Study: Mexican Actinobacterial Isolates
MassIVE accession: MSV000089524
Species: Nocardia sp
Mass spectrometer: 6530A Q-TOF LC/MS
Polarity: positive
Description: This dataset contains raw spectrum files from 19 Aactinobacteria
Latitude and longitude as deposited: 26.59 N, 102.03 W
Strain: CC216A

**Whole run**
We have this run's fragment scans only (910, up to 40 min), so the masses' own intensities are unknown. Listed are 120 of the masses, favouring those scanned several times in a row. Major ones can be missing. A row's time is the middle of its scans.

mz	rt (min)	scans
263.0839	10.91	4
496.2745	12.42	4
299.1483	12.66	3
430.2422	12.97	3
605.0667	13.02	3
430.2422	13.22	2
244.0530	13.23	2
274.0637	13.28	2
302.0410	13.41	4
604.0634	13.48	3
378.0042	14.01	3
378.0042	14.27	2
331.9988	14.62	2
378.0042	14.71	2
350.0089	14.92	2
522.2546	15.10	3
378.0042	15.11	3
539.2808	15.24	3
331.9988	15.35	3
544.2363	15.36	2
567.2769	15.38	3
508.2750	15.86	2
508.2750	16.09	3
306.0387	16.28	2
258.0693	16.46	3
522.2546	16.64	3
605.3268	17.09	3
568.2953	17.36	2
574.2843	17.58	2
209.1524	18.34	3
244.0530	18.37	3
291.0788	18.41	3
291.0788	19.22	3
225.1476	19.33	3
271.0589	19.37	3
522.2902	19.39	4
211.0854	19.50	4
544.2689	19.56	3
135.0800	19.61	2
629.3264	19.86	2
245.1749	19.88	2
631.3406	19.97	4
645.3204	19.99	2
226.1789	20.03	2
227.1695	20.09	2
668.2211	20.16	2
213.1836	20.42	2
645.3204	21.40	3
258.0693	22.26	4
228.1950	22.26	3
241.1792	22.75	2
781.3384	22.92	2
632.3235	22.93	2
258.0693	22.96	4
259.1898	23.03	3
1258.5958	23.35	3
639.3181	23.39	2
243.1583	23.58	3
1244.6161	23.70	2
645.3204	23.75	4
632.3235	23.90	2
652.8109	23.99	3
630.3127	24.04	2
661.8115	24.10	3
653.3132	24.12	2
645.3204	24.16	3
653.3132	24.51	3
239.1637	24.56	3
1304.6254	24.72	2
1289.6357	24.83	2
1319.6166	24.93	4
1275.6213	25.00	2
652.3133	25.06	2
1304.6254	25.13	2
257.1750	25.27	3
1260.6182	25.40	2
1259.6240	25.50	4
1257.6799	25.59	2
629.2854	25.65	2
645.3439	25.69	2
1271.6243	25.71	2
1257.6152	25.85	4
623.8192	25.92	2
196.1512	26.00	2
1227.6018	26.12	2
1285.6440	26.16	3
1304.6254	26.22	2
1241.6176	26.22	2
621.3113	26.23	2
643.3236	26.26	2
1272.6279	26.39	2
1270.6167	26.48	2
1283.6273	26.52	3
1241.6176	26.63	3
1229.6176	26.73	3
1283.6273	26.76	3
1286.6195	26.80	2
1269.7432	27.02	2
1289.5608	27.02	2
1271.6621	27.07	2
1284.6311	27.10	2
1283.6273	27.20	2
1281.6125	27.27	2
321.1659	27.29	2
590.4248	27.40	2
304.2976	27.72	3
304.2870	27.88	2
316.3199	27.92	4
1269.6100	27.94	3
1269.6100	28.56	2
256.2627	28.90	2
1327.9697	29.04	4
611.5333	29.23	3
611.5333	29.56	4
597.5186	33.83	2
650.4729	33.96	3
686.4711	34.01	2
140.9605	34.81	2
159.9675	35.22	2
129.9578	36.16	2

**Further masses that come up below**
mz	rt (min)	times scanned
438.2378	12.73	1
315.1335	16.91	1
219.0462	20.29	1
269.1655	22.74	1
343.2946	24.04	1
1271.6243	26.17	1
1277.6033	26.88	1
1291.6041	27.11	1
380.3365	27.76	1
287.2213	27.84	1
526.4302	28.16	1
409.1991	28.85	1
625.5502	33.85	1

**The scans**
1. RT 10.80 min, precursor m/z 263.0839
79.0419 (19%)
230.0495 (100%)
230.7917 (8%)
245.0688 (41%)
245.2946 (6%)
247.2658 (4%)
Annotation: Likely formula C13H14N2O2S ([M+H]+, ion C13H15N2O2S+).
Chance of each structure for C13H14N2O2S [M+H]+:
- 0.46 COc1cc(-c2ccccn2)nc(CO)c1SC
- 0.54 not listed

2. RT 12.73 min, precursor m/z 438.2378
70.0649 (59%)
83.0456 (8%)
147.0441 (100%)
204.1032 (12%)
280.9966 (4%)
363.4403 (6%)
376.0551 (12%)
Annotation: Tentatively Dicoumaroyl Spermidine, O=C(C=Cc1ccc(O)cc1)NCCCCNCCCNC(=O)C=Cc1ccc(O)cc1 (C25H31N3O4, [M+H]+).
Chance of each structure for C25H31N3O4 [M+H]+:
- 0.63 Dicoumaroyl Spermidine, O=C(C=Cc1ccc(O)cc1)NCCCCNCCCNC(=O)C=Cc1ccc(O)cc1
- 0.37 not listed
Annotated peaks:
- 70.0649 C4H8N+
- 147.0441 C9H7O2+
- 204.1032 C12H14NO2+

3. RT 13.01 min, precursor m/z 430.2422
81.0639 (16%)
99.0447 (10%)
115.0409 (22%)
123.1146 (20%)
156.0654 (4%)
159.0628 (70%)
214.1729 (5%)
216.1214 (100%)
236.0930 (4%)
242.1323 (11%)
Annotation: [M+H]+ of C21H35NO8, probably COC(=O)CCC(=O)OCCN1C(C)(C)CC(OC(=O)CCC(=O)OC)CC1(C)C. Class: Carboxylic acids and derivatives.
Chance of each structure for C21H35NO8 [M+H]+:
- 0.76 COC(=O)CCC(=O)OCCN1C(C)(C)CC(OC(=O)CCC(=O)OC)CC1(C)C
- 0.24 not listed
Annotated peaks:
- 99.0447 C5H7O2+
- 156.0654 C7H10NO3+
- 216.1214 C10H18NO4+
- 236.0930 C12H14NO4+

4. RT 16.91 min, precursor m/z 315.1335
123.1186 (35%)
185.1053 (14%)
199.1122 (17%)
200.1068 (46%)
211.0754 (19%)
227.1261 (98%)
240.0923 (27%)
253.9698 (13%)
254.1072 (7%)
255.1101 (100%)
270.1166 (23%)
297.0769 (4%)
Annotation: [M+H]+ of C17H18N2O4; a weak lead is DMCM, CCc1c(C(=O)OC)ncc2[nH]c3cc(OC)c(OC)cc3c12 or something close to it.
Chance of each structure for C17H18N2O4 [M+H]+:
- 0.36 DMCM, CCc1c(C(=O)OC)ncc2[nH]c3cc(OC)c(OC)cc3c12
- 0.64 not listed
Annotated peaks:
- 185.1053 C12H13N2+
- 199.1122 C14H15O+
- 200.1068 C13H14NO+
- 211.0754 C14H11O2+
- 255.1101 C15H15N2O2+

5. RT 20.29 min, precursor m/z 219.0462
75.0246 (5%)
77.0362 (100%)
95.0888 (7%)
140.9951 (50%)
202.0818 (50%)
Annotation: Tentatively Diphenylsulfone, O=S(=O)(c1ccccc1)c1ccccc1 (C12H10O2S, [M+H]+). Some main peaks are unassigned, so the spectrum may be mixed.

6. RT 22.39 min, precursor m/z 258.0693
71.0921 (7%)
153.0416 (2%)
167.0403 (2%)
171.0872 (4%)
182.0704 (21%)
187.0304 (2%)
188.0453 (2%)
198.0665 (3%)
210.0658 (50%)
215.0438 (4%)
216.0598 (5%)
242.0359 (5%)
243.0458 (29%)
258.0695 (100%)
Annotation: Likely formula C13H11N3OS ([M+H]+, ion C13H12N3OS+).
Annotated peaks:
- 182.0704 C11H8N3+
- 187.0304 C10H7N2S+
- 198.0665 C11H8N3O+
- 210.0658 C12H8N3O+
- 216.0598 C11H10N3S+
- 242.0359 C12H8N3OS+
- 258.0695 C13H12N3OS+ precursor

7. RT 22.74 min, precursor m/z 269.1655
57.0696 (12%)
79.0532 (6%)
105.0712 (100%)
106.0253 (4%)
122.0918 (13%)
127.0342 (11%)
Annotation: [M+H]+ of C17H20N2O; a weak lead is 1,3-Diphenethylurea, O=C(NCCc1ccccc1)NCCc1ccccc1 or something close to it. Class: Benzene and substituted derivatives.
Chance of each structure for C17H20N2O [M+H]+:
- 0.27 1,3-Diphenethylurea, O=C(NCCc1ccccc1)NCCc1ccccc1
- 0.73 not listed
Annotated peaks:
- 57.0696 C4H9+
- 79.0532 C6H7+
- 105.0712 C8H9+

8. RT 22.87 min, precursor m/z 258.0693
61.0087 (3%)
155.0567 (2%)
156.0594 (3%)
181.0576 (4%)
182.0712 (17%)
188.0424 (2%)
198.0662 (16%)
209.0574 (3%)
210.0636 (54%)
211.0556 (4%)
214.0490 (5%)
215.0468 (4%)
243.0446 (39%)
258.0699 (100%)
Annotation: Likely formula C13H11N3OS ([M+H]+, ion C13H12N3OS+).
Annotated peaks:
- 182.0712 C11H8N3+
- 198.0662 C11H8N3O+
- 210.0636 C12H8N3O+
- 258.0699 C13H12N3OS+ precursor

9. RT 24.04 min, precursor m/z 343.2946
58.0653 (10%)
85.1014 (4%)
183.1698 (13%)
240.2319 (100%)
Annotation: [M+H]+, C19H38N2O3, CCCCCCCCCCCC(=O)NCCC[N+](C)(C)CC(=O)[O-], Lauramidopropyl betaine [level 2] Chain isomers are possible. Class: Organic acids and derivatives > Carboxylic acids and derivatives.
Annotated peaks:
- 58.0653 C3H8N+
- 85.1014 C6H13+
- 240.2319 C15H30NO+

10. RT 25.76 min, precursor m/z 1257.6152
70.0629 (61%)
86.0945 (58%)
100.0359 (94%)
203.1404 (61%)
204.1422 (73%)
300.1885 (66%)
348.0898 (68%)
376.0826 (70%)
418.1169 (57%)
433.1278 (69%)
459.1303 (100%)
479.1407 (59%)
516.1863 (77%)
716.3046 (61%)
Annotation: Likely formula C61H84N12O17 ([M+H]+, ion C61H85N12O17+). This scan alone may not settle the call.
Annotated peaks:
- 86.0945 C5H12N+

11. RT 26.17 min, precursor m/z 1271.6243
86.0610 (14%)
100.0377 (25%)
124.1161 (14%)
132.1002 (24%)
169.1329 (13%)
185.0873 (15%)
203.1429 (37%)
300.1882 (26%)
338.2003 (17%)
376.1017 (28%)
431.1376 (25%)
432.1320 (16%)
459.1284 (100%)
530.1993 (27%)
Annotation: [M+H]+ of C62H86N12O17; a weak lead is Actinomycin X0(beta), Cc1c2oc3c(C)ccc(C(=O)NC4C(=O)NC(C(C)C)C(=O)N5CCCC5C(=O)N(C)CC(=O)N(C)C(C(C)C)C(=O)OC4C)c3nc-2c(C(=O)NC2C(=O)NC(C(C)C)C(=O)N3CC(O)CC3C(=O)N(C)CC(=O)N(C)C(C(C)C)C(=O)OC2C)c(N)c1=O or something close to it. Class: Peptidomimetics.
Chance of each structure for C62H86N12O17 [M+H]+:
- 0.31 Actinomycin X0(beta), Cc1c2oc3c(C)ccc(C(=O)NC4C(=O)NC(C(C)C)C(=O)N5CCCC5C(=O)N(C)CC(=O)N(C)C(C(C)C)C(=O)OC4C)c3nc-2c(C(=O)NC2C(=O)NC(C(C)C)C(=O)N3CC(O)CC3C(=O)N(C)CC(=O)N(C)C(C(C)C)C(=O)OC2C)c(N)c1=O
- 0.11 Cc1c2oc3c(C)c(O)c(N)c(C(=O)NC4C(=O)NC(C(C)C)C(=O)N5CCCC5C(=O)N(C)CC(=O)N(C)C(C(C)C)C(=O)OC4C)c3nc-2c(C(=O)NC2C(=O)NC(C(C)C)C(=O)N3CCCC3C(=O)N(C)CC(=O)N(C)C(C(C)C)C(=O)OC2C)cc1=O
- 0.10 Cc1c2oc3c(C)ccc(C(=O)NC4C(=O)NC(C(C)C)C(=O)N5CC(O)CC5C(=O)N(C)CC(=O)N(C)C(C(C)C)C(=O)OC4C)c3nc-2c(C(=O)NC2C(=O)NC(C(C)C)C(=O)N3CCCC3C(=O)N(C)CC(=O)N(C)C(C(C)C)C(=O)OC2C)c(N)c1=O
- 0.48 not listed
Annotated peaks:
- 86.0610 C4H8NO+
- 169.1329 C9H17N2O+
- 203.1429 C14H19O+

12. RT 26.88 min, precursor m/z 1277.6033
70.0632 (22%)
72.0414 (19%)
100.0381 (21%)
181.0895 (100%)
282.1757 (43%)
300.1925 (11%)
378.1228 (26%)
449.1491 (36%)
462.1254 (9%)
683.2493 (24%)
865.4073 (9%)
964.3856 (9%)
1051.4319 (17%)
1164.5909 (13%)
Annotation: [M+Na]+ of C62H86N12O16; a weak lead is Actinomycin D, Cc1c2oc3c(C)ccc(C(=O)NC4C(=O)NC(C(C)C)C(=O)N5CCCC5C(=O)N(C)CC(=O)N(C)C(C(C)C)C(=O)OC4C)c3nc-2c(C(=O)NC2C(=O)NC(C(C)C)C(=O)N3CCCC3C(=O)N(C)CC(=O)N(C)C(C(C)C)C(=O)OC2C)c(N)c1=O or something close to it. Another ion of the same compound would help confirm this.
Annotated peaks:
- 70.0632 C4H8N+

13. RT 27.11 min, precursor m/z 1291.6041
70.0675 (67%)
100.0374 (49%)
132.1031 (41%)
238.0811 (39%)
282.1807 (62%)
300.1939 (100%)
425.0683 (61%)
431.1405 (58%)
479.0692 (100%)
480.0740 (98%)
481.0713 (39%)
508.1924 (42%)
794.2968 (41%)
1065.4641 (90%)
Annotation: Likely Actinomycin X2, Cc1c2oc3c(C)ccc(C(=O)NC4C(=O)NC(C(C)C)C(=O)N5CCCC5C(=O)N(C)CC(=O)N(C)C(C(C)C)C(=O)OC4C)c3nc-2c(C(=O)NC2C(=O)NC(C(C)C)C(=O)N3CC(=O)CC3C(=O)N(C)CC(=O)N(C)C(C(C)C)C(=O)OC2C)c(N)c1=O or a close isomer (C62H84N12O17, [M+Na]+). Class: Peptidomimetics. Another ion of the same compound would help confirm this.
Annotated peaks:
- 132.1031 C6H14NO2+

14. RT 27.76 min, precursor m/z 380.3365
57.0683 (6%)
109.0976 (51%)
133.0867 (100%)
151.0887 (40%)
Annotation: Likely 3,6,9,12-Tetraoxatetracosan-1-ol, CCCCCCCCCCCCOCCOCCOCCOCCO or a close isomer (C20H42O5, [M+NH4]+).
Annotated peaks:
- 57.0683 C4H9+

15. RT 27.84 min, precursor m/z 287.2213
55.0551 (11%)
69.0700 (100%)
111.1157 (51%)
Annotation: [M+H]+ of C16H30O4, probably 2,2,4-Trimethyl-1,3-pentadienol diisobutyrate, CC(C)C(=O)OCC(C)(C)C(OC(=O)C(C)C)C(C)C. Class: Carboxylic acids and derivatives.
Chance of each structure for C16H30O4 [M+H]+:
- 0.85 2,2,4-Trimethyl-1,3-pentadienol diisobutyrate, CC(C)C(=O)OCC(C)(C)C(OC(=O)C(C)C)C(C)C
- 0.15 not listed
Annotated peaks:
- 55.0551 C4H7+
- 69.0700 C5H9+
- 111.1157 C8H15+

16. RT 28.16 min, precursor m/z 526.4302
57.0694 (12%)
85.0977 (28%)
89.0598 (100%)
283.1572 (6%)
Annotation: [M+NH4]+ of C27H56O8; a weak lead is CCCCCCCCCCCCCOCCOCCOCCOCCOCCOCCOCCO or something close to it. Class: Organooxygen compounds. This scan alone may not settle the call.
Annotated peaks:
- 57.0694 C4H9+

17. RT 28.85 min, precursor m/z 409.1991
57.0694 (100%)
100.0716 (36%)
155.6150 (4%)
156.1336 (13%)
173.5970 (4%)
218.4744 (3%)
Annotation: Tentatively S-(dibutylcarbamoyldisulfanyl) N,N-dibutylcarbamothioate, CCCCN(CCCC)C(=O)SSSC(=O)N(CCCC)CCCC (C18H36N2O2S3, [M+H]+).
Chance of each structure for C18H36N2O2S3 [M+H]+:
- 0.65 S-(dibutylcarbamoyldisulfanyl) N,N-dibutylcarbamothioate, CCCCN(CCCC)C(=O)SSSC(=O)N(CCCC)CCCC
- 0.35 not listed
Annotated peaks:
- 57.0694 C4H9+

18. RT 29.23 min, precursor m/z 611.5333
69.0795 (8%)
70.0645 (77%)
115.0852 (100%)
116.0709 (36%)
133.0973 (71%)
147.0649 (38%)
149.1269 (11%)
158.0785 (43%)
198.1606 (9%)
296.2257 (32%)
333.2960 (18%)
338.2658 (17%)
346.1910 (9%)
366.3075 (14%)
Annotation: Likely formula C36H70N2O5 ([M+H]+, ion C36H71N2O5+). Class: Carboxylic acids and derivatives. This scan alone may not settle the call.
Chance of each structure for C36H70N2O5 [M+H]+:
- 0.08 CCCCCCCCCCCCCCCC(=O)OC(CCCCCCC)CCCCCCC(=O)NC(CCCN)C(=O)O
- 0.05 CCCCCCCCCCCCCCCC(=O)OC(CCCCCCCCCCCC)CC(=O)NC(CCCN)C(=O)O (in silico)
- 0.87 not listed
Annotated peaks:
- 70.0645 C4H8N+
- 115.0852 C5H11N2O+
- 116.0709 C5H10NO2+
- 133.0973 C5H13N2O2+
- 147.0649 C6H11O4+
- 149.1269 C6H17N2O2+
- 333.2960 C19H41O4+
- 338.2658 C20H36NO3+

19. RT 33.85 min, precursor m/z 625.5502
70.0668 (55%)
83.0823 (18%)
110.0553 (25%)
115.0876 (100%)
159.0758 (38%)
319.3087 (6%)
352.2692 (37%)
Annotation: [M+H]+ of C37H72N2O5; a weak lead is CCCCCCCCCCCCCCCC(=O)OC(CCCCCCCCCCCCC)CC(=O)NC(CCCN)C(=O)O or something close to it. Class: Carboxylic acids and derivatives. This scan alone may not settle the call.
Chance of each structure for C37H72N2O5 [M+H]+:
- 0.38 CCCCCCCCCCCCCCCC(=O)OC(CCCCCCCCCCCCC)CC(=O)NC(CCCN)C(=O)O
- 0.04 CCCCCCCCCCCCCCCC(=O)OC(CCCCCCCC)CCCCCCC(=O)NC(CCCN)C(=O)O
- 0.58 not listed
Annotated peaks:
- 70.0668 C4H8N+
- 115.0876 C5H11N2O+
- 159.0758 C6H11N2O3+
- 319.3087 C21H39N2+

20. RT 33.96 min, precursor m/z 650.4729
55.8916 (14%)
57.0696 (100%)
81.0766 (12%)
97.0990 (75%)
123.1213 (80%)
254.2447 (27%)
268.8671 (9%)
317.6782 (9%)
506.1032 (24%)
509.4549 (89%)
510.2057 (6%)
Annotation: Fragments are those of a phosphatidylethanolamine. Mass fits PE 29:0, C34H68NO8P, as [M+H]+.
Annotated peaks:
- 57.0696 C4H9+
- 254.2447 C16H32NO+
- 509.4549 C32H61O4+

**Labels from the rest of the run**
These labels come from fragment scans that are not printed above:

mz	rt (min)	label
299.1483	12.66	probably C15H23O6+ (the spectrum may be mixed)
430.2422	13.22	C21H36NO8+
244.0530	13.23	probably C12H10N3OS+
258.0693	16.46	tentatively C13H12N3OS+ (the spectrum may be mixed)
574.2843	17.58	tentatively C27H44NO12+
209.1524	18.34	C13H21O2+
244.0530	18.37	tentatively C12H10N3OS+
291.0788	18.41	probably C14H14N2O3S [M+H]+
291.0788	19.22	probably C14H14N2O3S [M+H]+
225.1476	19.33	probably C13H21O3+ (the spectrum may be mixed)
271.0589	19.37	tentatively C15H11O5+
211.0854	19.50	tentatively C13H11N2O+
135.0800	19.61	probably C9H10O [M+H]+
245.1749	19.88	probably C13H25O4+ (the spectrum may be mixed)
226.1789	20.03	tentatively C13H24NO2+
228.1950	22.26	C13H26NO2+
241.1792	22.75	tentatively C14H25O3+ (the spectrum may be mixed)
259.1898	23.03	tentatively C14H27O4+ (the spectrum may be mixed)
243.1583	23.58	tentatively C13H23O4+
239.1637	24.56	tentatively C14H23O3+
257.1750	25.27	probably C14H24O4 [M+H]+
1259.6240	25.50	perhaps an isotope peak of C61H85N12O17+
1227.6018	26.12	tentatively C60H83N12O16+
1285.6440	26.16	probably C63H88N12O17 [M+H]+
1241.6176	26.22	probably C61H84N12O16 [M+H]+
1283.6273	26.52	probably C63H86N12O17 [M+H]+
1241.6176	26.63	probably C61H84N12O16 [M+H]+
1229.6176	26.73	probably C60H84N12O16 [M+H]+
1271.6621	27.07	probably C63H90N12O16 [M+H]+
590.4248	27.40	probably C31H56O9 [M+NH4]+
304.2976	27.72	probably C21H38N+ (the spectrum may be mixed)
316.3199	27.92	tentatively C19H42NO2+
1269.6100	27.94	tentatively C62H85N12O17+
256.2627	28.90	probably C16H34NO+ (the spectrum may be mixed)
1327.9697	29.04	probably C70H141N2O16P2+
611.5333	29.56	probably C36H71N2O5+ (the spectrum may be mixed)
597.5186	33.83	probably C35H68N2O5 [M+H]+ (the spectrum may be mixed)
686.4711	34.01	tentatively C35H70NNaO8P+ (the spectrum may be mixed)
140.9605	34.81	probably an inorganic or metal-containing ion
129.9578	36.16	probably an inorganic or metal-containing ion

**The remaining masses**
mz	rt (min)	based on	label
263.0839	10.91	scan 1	probably C13H14N2O2S [M+H]+
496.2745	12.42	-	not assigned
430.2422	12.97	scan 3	likely COC(=O)CCC(=O)OCCN1C(C)(C)CC(OC(=O)CCC(=O)OC)CC1(C)C, C21H35NO8 [M+H]+, usually a lab contaminant
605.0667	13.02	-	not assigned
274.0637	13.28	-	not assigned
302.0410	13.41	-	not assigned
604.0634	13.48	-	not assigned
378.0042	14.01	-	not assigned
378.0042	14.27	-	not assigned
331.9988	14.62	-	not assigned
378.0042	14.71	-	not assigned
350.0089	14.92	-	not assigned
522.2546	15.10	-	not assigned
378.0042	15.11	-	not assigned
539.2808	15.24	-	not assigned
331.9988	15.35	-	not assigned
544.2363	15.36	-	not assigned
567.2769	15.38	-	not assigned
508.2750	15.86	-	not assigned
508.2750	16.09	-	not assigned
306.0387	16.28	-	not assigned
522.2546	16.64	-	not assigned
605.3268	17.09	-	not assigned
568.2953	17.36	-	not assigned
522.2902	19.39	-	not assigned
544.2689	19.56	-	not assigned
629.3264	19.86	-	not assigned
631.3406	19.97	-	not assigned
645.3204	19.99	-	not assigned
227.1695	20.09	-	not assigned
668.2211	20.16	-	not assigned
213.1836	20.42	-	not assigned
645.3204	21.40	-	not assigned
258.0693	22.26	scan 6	probably C13H11N3OS [M+H]+
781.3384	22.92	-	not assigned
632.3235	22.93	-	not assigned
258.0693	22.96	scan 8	probably C13H11N3OS [M+H]+
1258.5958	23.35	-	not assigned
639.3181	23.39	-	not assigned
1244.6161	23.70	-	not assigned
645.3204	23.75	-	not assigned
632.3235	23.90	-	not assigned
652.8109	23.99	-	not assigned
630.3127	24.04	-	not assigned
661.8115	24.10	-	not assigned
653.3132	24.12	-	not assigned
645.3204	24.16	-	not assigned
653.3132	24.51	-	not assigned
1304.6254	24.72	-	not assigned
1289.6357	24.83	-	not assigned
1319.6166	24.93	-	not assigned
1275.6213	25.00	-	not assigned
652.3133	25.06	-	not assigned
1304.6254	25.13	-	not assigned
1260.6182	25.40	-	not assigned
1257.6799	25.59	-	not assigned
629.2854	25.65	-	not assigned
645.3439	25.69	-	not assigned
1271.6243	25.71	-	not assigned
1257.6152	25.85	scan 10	probably C61H84N12O17 [M+H]+
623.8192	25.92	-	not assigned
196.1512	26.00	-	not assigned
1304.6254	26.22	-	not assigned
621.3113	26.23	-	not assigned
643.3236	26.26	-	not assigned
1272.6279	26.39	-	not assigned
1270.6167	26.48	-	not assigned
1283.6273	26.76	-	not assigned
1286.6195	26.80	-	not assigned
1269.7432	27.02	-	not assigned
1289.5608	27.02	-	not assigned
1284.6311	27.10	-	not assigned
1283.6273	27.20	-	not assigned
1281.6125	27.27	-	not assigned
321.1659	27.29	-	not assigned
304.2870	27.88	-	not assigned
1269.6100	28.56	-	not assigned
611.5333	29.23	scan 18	probably C36H70N2O5 [M+H]+
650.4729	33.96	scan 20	PE 29:0, C34H68NO8P [M+H]+
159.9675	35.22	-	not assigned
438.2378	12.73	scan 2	tentatively Dicoumaroyl Spermidine, C25H31N3O4 [M+H]+
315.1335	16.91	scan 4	tentatively DMCM or an isomer, C17H18N2O4 [M+H]+
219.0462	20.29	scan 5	tentatively Diphenylsulfone, C12H10O2S [M+H]+ (the spectrum may be mixed), usually a lab contaminant
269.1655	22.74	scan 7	tentatively 1,3-Diphenethylurea or an isomer, C17H20N2O [M+H]+
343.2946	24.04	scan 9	putatively Lauramidopropyl betaine or an isomer, C19H38N2O3 [M+H]+, usually a lab contaminant
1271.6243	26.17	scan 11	tentatively Actinomycin X0(beta) or an isomer, C62H86N12O17 [M+H]+
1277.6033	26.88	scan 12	tentatively Actinomycin D or an isomer, C62H86N12O16 [M+Na]+
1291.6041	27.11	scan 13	likely Actinomycin X2 or an isomer, C62H84N12O17 [M+Na]+
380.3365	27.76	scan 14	likely 3,6,9,12-Tetraoxatetracosan-1-ol or an isomer, C20H42O5 [M+NH4]+, usually a lab contaminant
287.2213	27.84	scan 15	likely 2,2,4-Trimethyl-1,3-pentadienol diisobutyrate, C16H30O4 [M+H]+, usually a lab contaminant
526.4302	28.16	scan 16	tentatively CCCCCCCCCCCCCOCCOCCOCCOCCOCCOCCOCCO or an isomer, C27H56O8 [M+NH4]+, usually a lab contaminant
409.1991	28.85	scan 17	tentatively S-(dibutylcarbamoyldisulfanyl) N,N-dibutylcarbamothioate, C18H36N2O2S3 [M+H]+, usually a lab contaminant
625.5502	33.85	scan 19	tentatively CCCCCCCCCCCCCCCC(=O)OC(CCCCCCCCCCCCC)CC(=O)NC(CCCN)C(=O)O or an isomer, C37H72N2O5 [M+H]+

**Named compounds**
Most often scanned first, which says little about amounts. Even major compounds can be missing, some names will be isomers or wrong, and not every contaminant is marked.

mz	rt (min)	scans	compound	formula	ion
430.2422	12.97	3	likely COC(=O)CCC(=O)OCCN1C(C)(C)CC(OC(=O)CCC(=O)OC)CC1(C)C, usually a lab contaminant	C21H35NO8	[M+H]+
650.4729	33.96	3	PE 29:0	C34H68NO8P	[M+H]+
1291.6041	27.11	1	likely Actinomycin X2 or an isomer	C62H84N12O17	[M+Na]+
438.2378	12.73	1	tentatively Dicoumaroyl Spermidine	C25H31N3O4	[M+H]+
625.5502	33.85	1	tentatively CCCCCCCCCCCCCCCC(=O)OC(CCCCCCCCCCCCC)CC(=O)NC(CCCN)C(=O)O or an isomer	C37H72N2O5	[M+H]+
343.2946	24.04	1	putatively Lauramidopropyl betaine or an isomer, usually a lab contaminant	C19H38N2O3	[M+H]+
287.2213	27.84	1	likely 2,2,4-Trimethyl-1,3-pentadienol diisobutyrate, usually a lab contaminant	C16H30O4	[M+H]+
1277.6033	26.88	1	tentatively Actinomycin D or an isomer	C62H86N12O16	[M+Na]+
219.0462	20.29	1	tentatively Diphenylsulfone (the spectrum may be mixed), usually a lab contaminant	C12H10O2S	[M+H]+
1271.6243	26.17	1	tentatively Actinomycin X0(beta) or an isomer	C62H86N12O17	[M+H]+
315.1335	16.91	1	tentatively DMCM or an isomer	C17H18N2O4	[M+H]+
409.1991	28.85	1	tentatively S-(dibutylcarbamoyldisulfanyl) N,N-dibutylcarbamothioate, usually a lab contaminant	C18H36N2O2S3	[M+H]+
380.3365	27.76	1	likely 3,6,9,12-Tetraoxatetracosan-1-ol or an isomer, usually a lab contaminant	C20H42O5	[M+NH4]+
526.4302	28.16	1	tentatively CCCCCCCCCCCCCOCCOCCOCCOCCOCCOCCOCCO or an isomer, usually a lab contaminant	C27H56O8	[M+NH4]+
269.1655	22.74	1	tentatively 1,3-Diphenethylurea or an isomer	C17H20N2O	[M+H]+